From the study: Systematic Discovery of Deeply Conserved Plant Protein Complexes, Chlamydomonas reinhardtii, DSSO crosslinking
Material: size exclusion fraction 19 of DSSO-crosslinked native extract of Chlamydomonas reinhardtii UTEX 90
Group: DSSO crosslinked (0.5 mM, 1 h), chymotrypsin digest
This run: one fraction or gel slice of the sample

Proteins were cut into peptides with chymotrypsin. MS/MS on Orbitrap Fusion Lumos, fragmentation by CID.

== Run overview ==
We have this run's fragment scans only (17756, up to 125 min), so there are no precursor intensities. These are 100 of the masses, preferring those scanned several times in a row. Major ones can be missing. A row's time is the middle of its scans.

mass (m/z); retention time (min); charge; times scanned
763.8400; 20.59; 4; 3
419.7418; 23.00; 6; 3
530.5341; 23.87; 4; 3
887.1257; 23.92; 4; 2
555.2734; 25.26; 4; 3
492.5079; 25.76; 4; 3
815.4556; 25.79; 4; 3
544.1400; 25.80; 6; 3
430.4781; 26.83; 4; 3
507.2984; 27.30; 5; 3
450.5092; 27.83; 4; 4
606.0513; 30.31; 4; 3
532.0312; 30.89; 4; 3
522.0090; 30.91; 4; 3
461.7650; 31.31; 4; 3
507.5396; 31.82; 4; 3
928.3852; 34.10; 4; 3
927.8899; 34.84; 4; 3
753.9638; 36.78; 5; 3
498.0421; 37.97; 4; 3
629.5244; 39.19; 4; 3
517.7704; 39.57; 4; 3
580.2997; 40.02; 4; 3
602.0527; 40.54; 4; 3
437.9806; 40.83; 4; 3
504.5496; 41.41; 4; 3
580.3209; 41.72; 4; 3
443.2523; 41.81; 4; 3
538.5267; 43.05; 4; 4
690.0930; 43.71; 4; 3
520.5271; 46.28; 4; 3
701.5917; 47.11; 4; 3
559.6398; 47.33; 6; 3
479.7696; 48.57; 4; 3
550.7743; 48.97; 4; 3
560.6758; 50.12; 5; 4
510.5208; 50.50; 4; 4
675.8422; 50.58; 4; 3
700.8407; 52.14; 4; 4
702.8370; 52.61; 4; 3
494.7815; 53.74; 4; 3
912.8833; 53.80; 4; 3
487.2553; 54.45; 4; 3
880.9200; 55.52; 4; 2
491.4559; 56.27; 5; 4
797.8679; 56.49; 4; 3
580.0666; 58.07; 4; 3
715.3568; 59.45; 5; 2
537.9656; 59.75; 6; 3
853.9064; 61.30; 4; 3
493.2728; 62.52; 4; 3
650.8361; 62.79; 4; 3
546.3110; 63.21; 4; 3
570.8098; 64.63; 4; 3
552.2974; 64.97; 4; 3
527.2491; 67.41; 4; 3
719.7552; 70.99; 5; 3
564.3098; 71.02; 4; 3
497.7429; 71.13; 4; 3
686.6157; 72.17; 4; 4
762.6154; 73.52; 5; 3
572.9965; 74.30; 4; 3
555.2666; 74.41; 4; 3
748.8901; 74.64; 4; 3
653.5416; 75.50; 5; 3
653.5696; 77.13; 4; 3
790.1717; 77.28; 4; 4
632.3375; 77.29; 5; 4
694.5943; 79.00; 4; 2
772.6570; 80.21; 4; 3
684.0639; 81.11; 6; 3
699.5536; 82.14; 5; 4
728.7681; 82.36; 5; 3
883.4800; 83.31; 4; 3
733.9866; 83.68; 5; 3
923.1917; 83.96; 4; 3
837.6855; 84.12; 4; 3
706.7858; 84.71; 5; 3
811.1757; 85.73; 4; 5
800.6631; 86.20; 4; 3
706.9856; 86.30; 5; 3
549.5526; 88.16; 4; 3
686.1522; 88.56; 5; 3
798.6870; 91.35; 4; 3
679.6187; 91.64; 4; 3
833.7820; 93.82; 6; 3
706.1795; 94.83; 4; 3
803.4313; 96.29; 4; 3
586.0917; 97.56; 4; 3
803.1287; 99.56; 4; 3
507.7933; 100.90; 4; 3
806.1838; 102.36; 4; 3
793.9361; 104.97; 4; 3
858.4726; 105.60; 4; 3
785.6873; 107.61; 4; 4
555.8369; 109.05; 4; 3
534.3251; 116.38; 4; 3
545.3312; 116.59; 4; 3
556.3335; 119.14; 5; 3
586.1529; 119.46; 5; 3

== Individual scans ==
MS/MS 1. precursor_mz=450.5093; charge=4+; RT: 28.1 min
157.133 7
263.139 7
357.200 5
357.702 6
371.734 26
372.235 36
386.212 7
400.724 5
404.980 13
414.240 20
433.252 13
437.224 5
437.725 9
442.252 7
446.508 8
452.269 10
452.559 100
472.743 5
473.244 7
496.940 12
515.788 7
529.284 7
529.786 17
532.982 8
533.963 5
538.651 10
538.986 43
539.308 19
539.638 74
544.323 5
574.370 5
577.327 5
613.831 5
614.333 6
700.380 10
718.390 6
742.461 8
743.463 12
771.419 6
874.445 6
Explained peaks: 574.370 y4, 742.461 y6, 371.734 y6(2+), 357.200 b6(2+), 472.743 b9(2+), 529.284 b10(2+), 157.133 a2
Peptide matches: {"ALKERDGSSIPAIKKW": "highly likely, 90%"}
From: Histone H1 (ch1, Q39576)

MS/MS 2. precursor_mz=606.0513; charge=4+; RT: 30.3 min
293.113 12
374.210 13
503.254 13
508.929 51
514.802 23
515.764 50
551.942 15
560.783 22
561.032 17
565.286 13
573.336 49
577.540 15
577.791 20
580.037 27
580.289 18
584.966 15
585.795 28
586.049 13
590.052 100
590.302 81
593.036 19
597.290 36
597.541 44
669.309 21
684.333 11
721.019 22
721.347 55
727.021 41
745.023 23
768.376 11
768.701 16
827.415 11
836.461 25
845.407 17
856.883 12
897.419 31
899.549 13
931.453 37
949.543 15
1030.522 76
Explained peaks: 669.309 y5, 768.376 y6, 897.419 y7, 856.883 y13(2+), 684.333 y16(3+), 727.021 y17(3+), 577.540 y18(4+), 508.929 b12(3+), 827.415 b13(2+), 551.942 b13(3+), 584.966 b14(3+), 293.113 y2-18, 590.052 p-64(4+), 577.791 y18(4+) M+1, 590.302 p-64(4+) M+1
Peptide matches: {"NKQKPIWM(ox)RNPDEVTKEEY": "highly likely, 90%"}
From: Histidine kinase/HSP90-like ATPase domain-containing protein (CHLRE_09g386750v5, A8J1U1)

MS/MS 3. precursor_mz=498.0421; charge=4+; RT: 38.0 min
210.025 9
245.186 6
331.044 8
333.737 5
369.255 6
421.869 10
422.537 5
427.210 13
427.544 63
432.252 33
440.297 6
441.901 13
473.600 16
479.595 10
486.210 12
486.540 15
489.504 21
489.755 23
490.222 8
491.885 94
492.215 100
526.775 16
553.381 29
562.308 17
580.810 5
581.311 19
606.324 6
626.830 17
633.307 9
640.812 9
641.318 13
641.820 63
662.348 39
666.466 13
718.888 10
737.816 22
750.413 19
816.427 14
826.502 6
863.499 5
Explained peaks: 562.308 y10(2+), 626.830 y11(2+), 662.348 y12(2+), 441.901 y12(3+), 718.888 y13(2+), 479.595 y13(3+), 440.297 b4, 553.381 b5, 666.466 b6, 333.737 b6(2+)
Peptide matches: {"RVIAIIAEGVPEKDTKHL": "highly likely, 90%"}
From: ATP citrate synthase (CHLRE_02g088600v5, A0A2K3E135)

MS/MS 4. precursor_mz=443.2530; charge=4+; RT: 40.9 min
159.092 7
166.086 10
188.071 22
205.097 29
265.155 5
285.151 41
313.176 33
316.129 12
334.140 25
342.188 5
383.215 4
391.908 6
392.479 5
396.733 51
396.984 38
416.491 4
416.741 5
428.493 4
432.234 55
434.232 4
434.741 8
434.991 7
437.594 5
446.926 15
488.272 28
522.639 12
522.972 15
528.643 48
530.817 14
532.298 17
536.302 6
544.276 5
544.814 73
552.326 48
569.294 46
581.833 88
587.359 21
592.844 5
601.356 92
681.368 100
Explained peaks: 205.097 y1, 432.234 y3, 569.294 y4, 285.151 y4(2+), 488.272 b7(2+), 544.814 b8(2+), 601.356 b9(2+), 446.926 b10(3+), 522.639 b12(3+), 536.302 b8-17(2+), 592.844 b9-17(2+), 159.092 imm. W, 522.972 b12(3+) M+1
Peptide matches: {"KRYRELELIHARW": "highly likely, 90%"}
From: Chlorophyll a-b binding protein, chloroplastic (Lhcb3, Q9ZSJ4)

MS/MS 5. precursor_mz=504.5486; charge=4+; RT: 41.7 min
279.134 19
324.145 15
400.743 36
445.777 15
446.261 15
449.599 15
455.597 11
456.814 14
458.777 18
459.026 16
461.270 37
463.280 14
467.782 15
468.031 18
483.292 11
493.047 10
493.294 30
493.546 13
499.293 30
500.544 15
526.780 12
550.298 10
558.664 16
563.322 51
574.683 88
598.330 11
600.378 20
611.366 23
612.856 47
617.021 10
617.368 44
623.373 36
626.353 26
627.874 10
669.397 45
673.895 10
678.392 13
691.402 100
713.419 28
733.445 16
Explained peaks: 550.298 y4, 678.392 y5, 445.777 y7(2+), 617.368 y10(2+), 558.664 y14(3+), 563.322 b10(2+), 612.856 b11(2+), 669.397 b12(2+), 733.445 b13(2+), 574.683 b15(3+)
Peptide matches: {"VLERGARLTEVLKQKQF": "almost certain, 99%"}
From: ATP synthase subunit alpha (atpA, Q96550)

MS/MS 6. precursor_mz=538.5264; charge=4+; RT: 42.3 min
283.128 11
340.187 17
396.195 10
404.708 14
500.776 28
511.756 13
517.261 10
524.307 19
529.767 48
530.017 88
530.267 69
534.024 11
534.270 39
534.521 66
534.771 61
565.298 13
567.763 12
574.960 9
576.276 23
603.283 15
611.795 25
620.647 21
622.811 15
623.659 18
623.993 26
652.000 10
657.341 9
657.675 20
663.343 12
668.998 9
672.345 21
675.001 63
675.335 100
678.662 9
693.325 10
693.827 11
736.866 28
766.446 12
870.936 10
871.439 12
Explained peaks: 283.128 y2, 524.307 y4, 766.446 y6, 500.776 y8(2+), 565.298 y9(2+), 622.811 y10(2+), 672.345 y11(2+), 736.866 y12(2+), 574.960 y14(3+), 620.647 y15(3+), 675.001 y16(3+), 340.187 b5(2+), 404.708 b6(2+), 511.756 b8(2+), 576.276 b9(2+), 611.795 b10(2+), 693.325 b11(2+), 870.936 b14(2+), 623.659 b15(3+), 657.341 b16(3+), 663.343 y11-18(2+), 396.195 b6-17(2+), 567.763 b9-17(2+), 603.283 b10-17(2+), 534.024 p-18(4+), 534.270 p-17(4+), 534.521 p-17(4+) M+1, 534.771 p-17(4+) M+2, 623.993 b15(3+) M+1, 657.675 b16(3+) M+1, 675.335 y16(3+) M+1, 693.827 b11(2+) M+1, 871.439 b14(2+) M+1
Peptide matches: {"KYHLHEVDEAYNKIKTY": "almost certain, 99%"}
From: Fe-assimilating protein 1 (h43, Q9LD42)

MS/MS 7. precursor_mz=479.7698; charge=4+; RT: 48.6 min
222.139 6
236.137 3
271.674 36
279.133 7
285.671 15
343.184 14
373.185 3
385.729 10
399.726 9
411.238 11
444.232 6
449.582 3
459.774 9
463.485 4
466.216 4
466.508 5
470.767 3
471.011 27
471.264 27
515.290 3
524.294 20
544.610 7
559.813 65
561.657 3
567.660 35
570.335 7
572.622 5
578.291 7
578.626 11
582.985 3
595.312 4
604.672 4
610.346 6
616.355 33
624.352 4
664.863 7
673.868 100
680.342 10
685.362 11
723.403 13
Explained peaks: 459.774 y8(2+), 524.294 y9(2+), 559.813 y10(2+), 616.355 y11(2+), 411.238 y11(3+), 673.868 y12(2+), 449.582 y12(3+), 723.403 y13(2+), 567.660 y15(3+), 610.346 y16(3+), 471.264 b4, 236.137 b4(2+), 570.335 b5, 285.671 b5(2+), 685.362 b6, 343.184 b6(2+), 399.726 b7(2+), 373.185 y3-18, 515.290 y9-18(2+), 664.863 y12-18(2+)
Peptide matches: {"SQRVVDLAEVTAKKW(ox)VA": "more likely than not, 70%"}
From: Glyceraldehyde-3-phosphate dehydrogenase A, chloroplastic (GAPA, P50362), if the peptide is right

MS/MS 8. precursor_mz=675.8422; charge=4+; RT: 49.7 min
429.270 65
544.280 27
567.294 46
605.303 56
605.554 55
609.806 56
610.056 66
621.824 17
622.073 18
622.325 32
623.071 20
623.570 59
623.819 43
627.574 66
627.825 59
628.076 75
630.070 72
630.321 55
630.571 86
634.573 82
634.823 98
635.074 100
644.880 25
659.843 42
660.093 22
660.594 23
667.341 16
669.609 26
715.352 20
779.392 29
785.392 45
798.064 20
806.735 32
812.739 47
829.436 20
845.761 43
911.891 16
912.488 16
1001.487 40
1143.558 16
Explained peaks: 715.352 y12(2+), 779.392 y13(2+), 567.294 y15(3+), 621.824 y22(4+), 829.436 b7, 1001.487 b9, 1143.558 b11, 812.739 b22(3+), 845.761 b23(3+), 627.825 b12-17(2+), 659.843 p-64(4+), 622.073 y22(4+) M+1, 622.325 y22(4+) M+2, 660.093 p-64(4+) M+1
Peptide matches: {"TDTERLIGDAAKNQVAM(ox)NPRHTVF": "highly likely, 90%"}
From: Heat shock 70 kDa protein (HSP70, P25840)

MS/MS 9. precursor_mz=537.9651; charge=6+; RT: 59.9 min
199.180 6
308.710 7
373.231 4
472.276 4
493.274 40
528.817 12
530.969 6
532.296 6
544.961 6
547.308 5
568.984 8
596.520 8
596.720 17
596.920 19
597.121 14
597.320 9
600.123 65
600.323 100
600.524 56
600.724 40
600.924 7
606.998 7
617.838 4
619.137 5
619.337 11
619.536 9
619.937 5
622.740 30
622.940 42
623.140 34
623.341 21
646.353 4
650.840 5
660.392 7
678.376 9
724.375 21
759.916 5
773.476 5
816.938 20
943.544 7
Explained peaks: 308.710 y5(2+), 373.231 y6(2+), 493.274 y13(3+), 530.969 y14(3+), 568.984 y15(3+), 606.998 y16(3+), 678.376 y18(3+), 646.353 b12(2+), 759.916 b14(2+), 816.938 b15(2+), 544.961 b15(3+), 199.180 a2
Peptide matches: {"IIDKEGVVQHATINNLAFGRSVDETKRVL": "highly likely, 90%"}
From: Peroxiredoxin (thioredoxin peroxidase, Q9FE86)

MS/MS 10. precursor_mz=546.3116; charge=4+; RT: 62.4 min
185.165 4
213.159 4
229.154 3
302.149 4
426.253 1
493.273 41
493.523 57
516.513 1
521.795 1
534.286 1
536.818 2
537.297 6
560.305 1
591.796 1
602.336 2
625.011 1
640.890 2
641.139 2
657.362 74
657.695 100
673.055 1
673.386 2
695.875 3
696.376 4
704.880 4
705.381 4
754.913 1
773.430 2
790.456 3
Explained peaks: 426.253 y8(2+), 534.286 y10(2+), 625.011 y18(3+), 657.362 y19(3+), 493.273 y19(4+), 213.159 b2, 673.055 b20(3+), 185.165 a2, 493.523 y19(4+) M+1, 657.695 y19(3+) M+1, 673.386 b20(3+) M+1
Peptide matches: {"VLPGELAKHAVSEGTKAVTKF": "highly likely, 90%"}
From: Histone H2B.3 (P54346) (or a close relative)

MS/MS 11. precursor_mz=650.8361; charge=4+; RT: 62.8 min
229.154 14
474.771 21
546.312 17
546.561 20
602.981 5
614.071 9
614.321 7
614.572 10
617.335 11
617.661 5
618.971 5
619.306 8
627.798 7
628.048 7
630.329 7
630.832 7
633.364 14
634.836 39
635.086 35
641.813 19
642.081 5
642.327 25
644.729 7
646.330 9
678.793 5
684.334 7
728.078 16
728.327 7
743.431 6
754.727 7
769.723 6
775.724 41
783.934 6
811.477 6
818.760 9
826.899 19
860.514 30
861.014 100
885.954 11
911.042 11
Explained peaks: 474.771 y9(2+), 617.335 y12(2+), 775.724 y21(3+), 614.071 y22(4+), 684.334 b11(2+), 826.899 b14(2+), 634.836 p-64(4+), 646.330 p-18(4+), 614.321 y22(4+) M+1, 614.572 y22(4+) M+2, 635.086 p-64(4+) M+1
Peptide matches: {"FKSSREELM(ox)KDIGDLSKKISGSE": "about even, 60%"}
From: Cyanobacterial aminoacyl-tRNA synthetase CAAD domain-containing protein (CHLRE_05g233950v5, A0A2K3DRS1), if the peptide is right

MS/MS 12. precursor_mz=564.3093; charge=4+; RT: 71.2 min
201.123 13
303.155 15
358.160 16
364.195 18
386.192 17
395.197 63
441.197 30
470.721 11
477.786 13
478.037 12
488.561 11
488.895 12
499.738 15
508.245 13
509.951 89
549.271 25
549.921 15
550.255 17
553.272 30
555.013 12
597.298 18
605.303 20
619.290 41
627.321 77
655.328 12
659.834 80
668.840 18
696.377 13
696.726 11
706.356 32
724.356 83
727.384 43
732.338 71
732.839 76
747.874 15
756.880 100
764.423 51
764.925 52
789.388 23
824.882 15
Explained peaks: 764.423 y14(2+), 509.951 y14(3+), 727.384 b8, 364.195 b8(2+), 764.925 y14(2+) M+1
Peptide matches: {"AGNRVTGAPELDAALADKIKPF": "about even, 60%"}
From: NADH:ubiquinone reductase (non-electrogenic) (CHLRE_19g750547v5, A0A2K3CNE3), if the peptide is right

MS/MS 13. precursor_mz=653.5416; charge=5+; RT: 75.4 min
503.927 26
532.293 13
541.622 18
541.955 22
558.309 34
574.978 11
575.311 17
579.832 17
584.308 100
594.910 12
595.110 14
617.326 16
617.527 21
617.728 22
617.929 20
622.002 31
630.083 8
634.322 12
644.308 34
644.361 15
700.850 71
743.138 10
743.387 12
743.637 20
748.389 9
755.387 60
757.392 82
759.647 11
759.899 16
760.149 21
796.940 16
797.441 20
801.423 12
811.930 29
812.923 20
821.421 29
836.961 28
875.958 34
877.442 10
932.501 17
Explained peaks: 801.423 y7, 644.308 y11(2+), 700.850 y12(2+), 757.392 y13(2+), 821.421 y14(2+), 748.389 b6, 634.322 b10(2+), 755.387 b12(2+), 503.927 b12(3+), 811.930 b13(2+), 541.622 b13(3+), 875.958 b14(2+), 584.308 b14(3+), 932.501 b15(2+), 622.002 b15(3+), 541.955 b13(3+) M+1
Peptide matches: {"VEKYVEEPRHIEIQIIADHYGNVVHLY": "highly likely, 90%"}
From: Uncharacterized protein (CHLRE_06g258700v5, A0A2K3DMK8)

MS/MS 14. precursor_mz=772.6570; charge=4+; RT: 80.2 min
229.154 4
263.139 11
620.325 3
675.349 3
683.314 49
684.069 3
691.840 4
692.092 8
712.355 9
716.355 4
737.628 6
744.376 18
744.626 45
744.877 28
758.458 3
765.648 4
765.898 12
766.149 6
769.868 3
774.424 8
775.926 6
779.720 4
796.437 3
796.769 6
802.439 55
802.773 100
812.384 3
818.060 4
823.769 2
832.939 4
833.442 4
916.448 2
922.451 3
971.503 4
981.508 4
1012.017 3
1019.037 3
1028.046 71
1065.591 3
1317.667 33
Explained peaks: 620.325 y6, 1065.591 y10, 802.439 y22(3+), 683.314 b5, 1012.017 b17(2+), 802.773 y22(3+) M+1
Peptide matches: {"RYFTDPAERESVKKSIDAFVKSVTGEK": "about even, 60%"}
From: Cyanobacterial aminoacyl-tRNA synthetase CAAD domain-containing protein (CHLRE_10g433950v5, A8IAW5), if the peptide is right

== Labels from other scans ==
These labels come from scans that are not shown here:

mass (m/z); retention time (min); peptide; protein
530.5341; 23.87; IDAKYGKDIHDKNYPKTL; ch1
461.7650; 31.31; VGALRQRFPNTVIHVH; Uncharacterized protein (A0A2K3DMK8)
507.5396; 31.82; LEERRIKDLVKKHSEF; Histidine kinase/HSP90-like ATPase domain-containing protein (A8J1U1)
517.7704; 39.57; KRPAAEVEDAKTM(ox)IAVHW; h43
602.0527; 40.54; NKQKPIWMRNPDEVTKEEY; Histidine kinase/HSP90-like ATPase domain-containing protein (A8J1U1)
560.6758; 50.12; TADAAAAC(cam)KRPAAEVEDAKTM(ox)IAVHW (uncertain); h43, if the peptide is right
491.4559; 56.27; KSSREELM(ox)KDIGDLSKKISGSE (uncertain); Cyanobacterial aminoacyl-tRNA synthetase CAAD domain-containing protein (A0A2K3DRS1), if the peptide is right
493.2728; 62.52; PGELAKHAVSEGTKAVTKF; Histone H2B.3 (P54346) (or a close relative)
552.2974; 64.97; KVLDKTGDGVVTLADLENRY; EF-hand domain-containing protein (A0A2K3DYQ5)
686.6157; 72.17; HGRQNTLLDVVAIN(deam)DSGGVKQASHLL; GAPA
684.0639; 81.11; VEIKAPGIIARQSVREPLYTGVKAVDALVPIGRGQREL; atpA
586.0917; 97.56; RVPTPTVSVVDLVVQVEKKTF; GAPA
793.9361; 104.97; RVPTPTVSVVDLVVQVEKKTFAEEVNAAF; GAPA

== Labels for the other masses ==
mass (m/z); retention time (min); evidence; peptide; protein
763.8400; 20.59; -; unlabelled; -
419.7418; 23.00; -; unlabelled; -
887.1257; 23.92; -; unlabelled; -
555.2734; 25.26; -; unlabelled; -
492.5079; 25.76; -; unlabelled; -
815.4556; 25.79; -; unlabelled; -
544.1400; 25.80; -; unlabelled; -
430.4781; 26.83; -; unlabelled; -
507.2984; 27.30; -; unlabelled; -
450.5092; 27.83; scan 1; ALKERDGSSIPAIKKW; ch1
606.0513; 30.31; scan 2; NKQKPIWM(ox)RNPDEVTKEEY; Histidine kinase/HSP90-like ATPase domain-containing protein (A8J1U1)
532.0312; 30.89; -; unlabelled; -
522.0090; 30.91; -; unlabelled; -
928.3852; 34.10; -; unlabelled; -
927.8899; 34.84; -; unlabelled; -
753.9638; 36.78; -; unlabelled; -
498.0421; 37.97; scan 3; RVIAIIAEGVPEKDTKHL; ATP citrate synthase (A0A2K3E135)
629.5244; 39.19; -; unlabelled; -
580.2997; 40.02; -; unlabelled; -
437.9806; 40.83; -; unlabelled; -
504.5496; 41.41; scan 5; VLERGARLTEVLKQKQF; atpA
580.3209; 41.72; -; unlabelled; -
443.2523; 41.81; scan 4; KRYRELELIHARW; Lhcb3
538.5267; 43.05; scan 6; KYHLHEVDEAYNKIKTY; h43
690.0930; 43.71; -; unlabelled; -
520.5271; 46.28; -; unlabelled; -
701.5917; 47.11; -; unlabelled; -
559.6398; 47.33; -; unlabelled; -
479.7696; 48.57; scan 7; SQRVVDLAEVTAKKW(ox)VA (uncertain); GAPA, if the peptide is right
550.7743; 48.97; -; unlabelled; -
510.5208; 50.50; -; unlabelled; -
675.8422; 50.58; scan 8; TDTERLIGDAAKNQVAM(ox)NPRHTVF; HSP70
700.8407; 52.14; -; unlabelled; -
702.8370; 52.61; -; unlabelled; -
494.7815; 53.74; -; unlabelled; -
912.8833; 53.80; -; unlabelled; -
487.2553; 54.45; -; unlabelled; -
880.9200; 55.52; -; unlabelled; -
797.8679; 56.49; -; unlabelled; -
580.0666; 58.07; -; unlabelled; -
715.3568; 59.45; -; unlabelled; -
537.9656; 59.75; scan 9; IIDKEGVVQHATINNLAFGRSVDETKRVL; thioredoxin peroxidase
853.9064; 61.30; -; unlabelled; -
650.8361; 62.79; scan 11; FKSSREELM(ox)KDIGDLSKKISGSE (uncertain); Cyanobacterial aminoacyl-tRNA synthetase CAAD domain-containing protein (A0A2K3DRS1), if the peptide is right
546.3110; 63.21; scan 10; VLPGELAKHAVSEGTKAVTKF; Histone H2B.3 (P54346) (or a close relative)
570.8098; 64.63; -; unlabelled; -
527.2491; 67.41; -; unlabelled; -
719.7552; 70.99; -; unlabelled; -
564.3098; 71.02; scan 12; AGNRVTGAPELDAALADKIKPF (uncertain); NADH:ubiquinone reductase (non-electrogenic) (A0A2K3CNE3), if the peptide is right
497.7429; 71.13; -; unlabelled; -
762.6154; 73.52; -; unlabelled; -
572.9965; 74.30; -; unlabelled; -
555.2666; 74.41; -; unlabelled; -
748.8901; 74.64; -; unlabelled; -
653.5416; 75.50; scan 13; VEKYVEEPRHIEIQIIADHYGNVVHLY; Uncharacterized protein (A0A2K3DMK8)
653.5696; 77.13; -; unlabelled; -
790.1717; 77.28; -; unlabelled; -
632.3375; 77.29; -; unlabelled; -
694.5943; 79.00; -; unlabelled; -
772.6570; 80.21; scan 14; RYFTDPAERESVKKSIDAFVKSVTGEK (uncertain); Cyanobacterial aminoacyl-tRNA synthetase CAAD domain-containing protein (A8IAW5), if the peptide is right
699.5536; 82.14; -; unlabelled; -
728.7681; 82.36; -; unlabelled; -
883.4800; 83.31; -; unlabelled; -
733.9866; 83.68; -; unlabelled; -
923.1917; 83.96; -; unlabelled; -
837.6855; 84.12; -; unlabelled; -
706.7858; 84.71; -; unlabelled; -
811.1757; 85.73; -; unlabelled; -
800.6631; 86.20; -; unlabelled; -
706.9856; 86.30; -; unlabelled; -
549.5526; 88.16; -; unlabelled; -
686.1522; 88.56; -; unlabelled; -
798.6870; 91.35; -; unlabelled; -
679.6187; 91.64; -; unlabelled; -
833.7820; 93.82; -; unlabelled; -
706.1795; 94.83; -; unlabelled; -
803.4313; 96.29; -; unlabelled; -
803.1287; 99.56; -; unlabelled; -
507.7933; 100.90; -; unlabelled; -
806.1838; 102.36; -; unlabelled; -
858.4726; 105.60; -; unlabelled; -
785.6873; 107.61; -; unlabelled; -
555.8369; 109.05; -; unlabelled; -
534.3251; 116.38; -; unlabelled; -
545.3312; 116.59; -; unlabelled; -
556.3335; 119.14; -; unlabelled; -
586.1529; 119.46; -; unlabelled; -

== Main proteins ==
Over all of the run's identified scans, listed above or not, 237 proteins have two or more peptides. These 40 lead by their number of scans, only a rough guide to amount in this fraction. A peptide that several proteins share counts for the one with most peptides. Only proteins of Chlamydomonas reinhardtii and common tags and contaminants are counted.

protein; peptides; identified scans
Histidine kinase/HSP90-like ATPase domain-containing protein (CHLRE_09g386750v5, A8J1U1); 38; 68
Glyceraldehyde-3-phosphate dehydrogenase A, chloroplastic (GAPA, P50362); 27; 62
Fe-assimilating protein 1 (h43, Q9LD42); 16; 42
Ribulose bisphosphate carboxylase large chain (rbcL, P00877); 25; 38
Uncharacterized protein (CHLRE_06g258700v5, A0A2K3DMK8); 27; 37
ATP synthase subunit alpha (atpA, Q96550); 19; 34
Elongation factor Tu, chloroplastic (CHLRE_12g498600v5, A0A2K3D3E1); 20; 30
Phosphoribulokinase, chloroplastic (PRKA, P19824); 15; 25
Tubulin beta-1/beta-2 chain (TUBB1, P04690); 14; 23
Tubulin alpha-2 chain (TUBA2, P09205) (or a close relative); 15; 22
Histone H2B.3 (P54346) (or a close relative); 13; 22
Peroxiredoxin (thioredoxin peroxidase, Q9FE86); 9; 21
3-oxoacyl-[acyl-carrier-protein] synthase (CHLRE_11g467723v5, A0A2K3D7U3); 12; 20
ATP synthase subunit beta, mitochondrial (ATP2, P38482); 10; 17
VWFA domain-containing protein (CHLRE_09g401900v5, A0A2K3DCR6); 10; 17
Elongation factor 3 (CHLRE_04g222700v5, A8ISZ1); 9; 17
Protein disulfide-isomerase (PDI, O48949); 12; 16
EF-hand domain-containing protein (CHLRE_03g197500v5, A0A2K3DYQ5); 12; 16
ARID domain-containing protein (CHLRE_12g508050v5, A0A2K3D2T6); 11; 15
38 kDa RNA-binding protein (RB38, Q6EMK7); 10; 15
Cytochrome P450 (CHLRE_08g384000v5, A0A2K3DI95); 11; 13
Cyanobacterial aminoacyl-tRNA synthetase CAAD domain-containing protein (CHLRE_10g433950v5, A8IAW5); 7; 13
Uncharacterized protein (CHLRE_06g261450v5, A8HXE1); 6; 13
Uncharacterized protein (CHLRE_06g269950v5, A8HW56); 11; 12
phenylalanine--tRNA ligase (CHLRE_13g603900v5, A0A2K3D1B0); 9; 12
38 kDa ribosome-associated protein (Rap38, Q6Y682); 7; 12
Histone H1 (ch1, Q39576); 6; 12
Cyanobacterial aminoacyl-tRNA synthetase CAAD domain-containing protein (CHLRE_05g233950v5, A0A2K3DRS1); 5; 12
Calcium sensing receptor (CaS, Q75T33); 8; 11
superoxide dismutase (MSD3, A8J3M8); 6; 10
Ribosome-recycling factor, chloroplastic (CHLRE_03g156050v5, A0A2K3DW10); 6; 10
Serine hydroxymethyltransferase (shmt, Q8W4V3); 5; 10
Suppressor of forked domain-containing protein (CHLRE_16g670300v5, A0A2K3CUA0); 8; 9
FAS1 domain-containing protein (CHLRE_06g278170v5, A0A2K3DP33); 6; 9
ATP citrate synthase (CHLRE_02g088600v5, A0A2K3E135); 6; 9
Histone H2A (H2A-II, P50567); 8; 8
Elongation factor Tu, chloroplastic (tufA, P17746); 6; 8
Uncharacterized protein (CHLRE_02g081250v5, A0A2K3E0L8); 5; 8
starch synthase (CHLRE_13g579582v5, A0A2K3D096); 5; 8
Phosphoglycerate mutase (CHLRE_06g293150v5, A0A2K3DQE1); 5; 8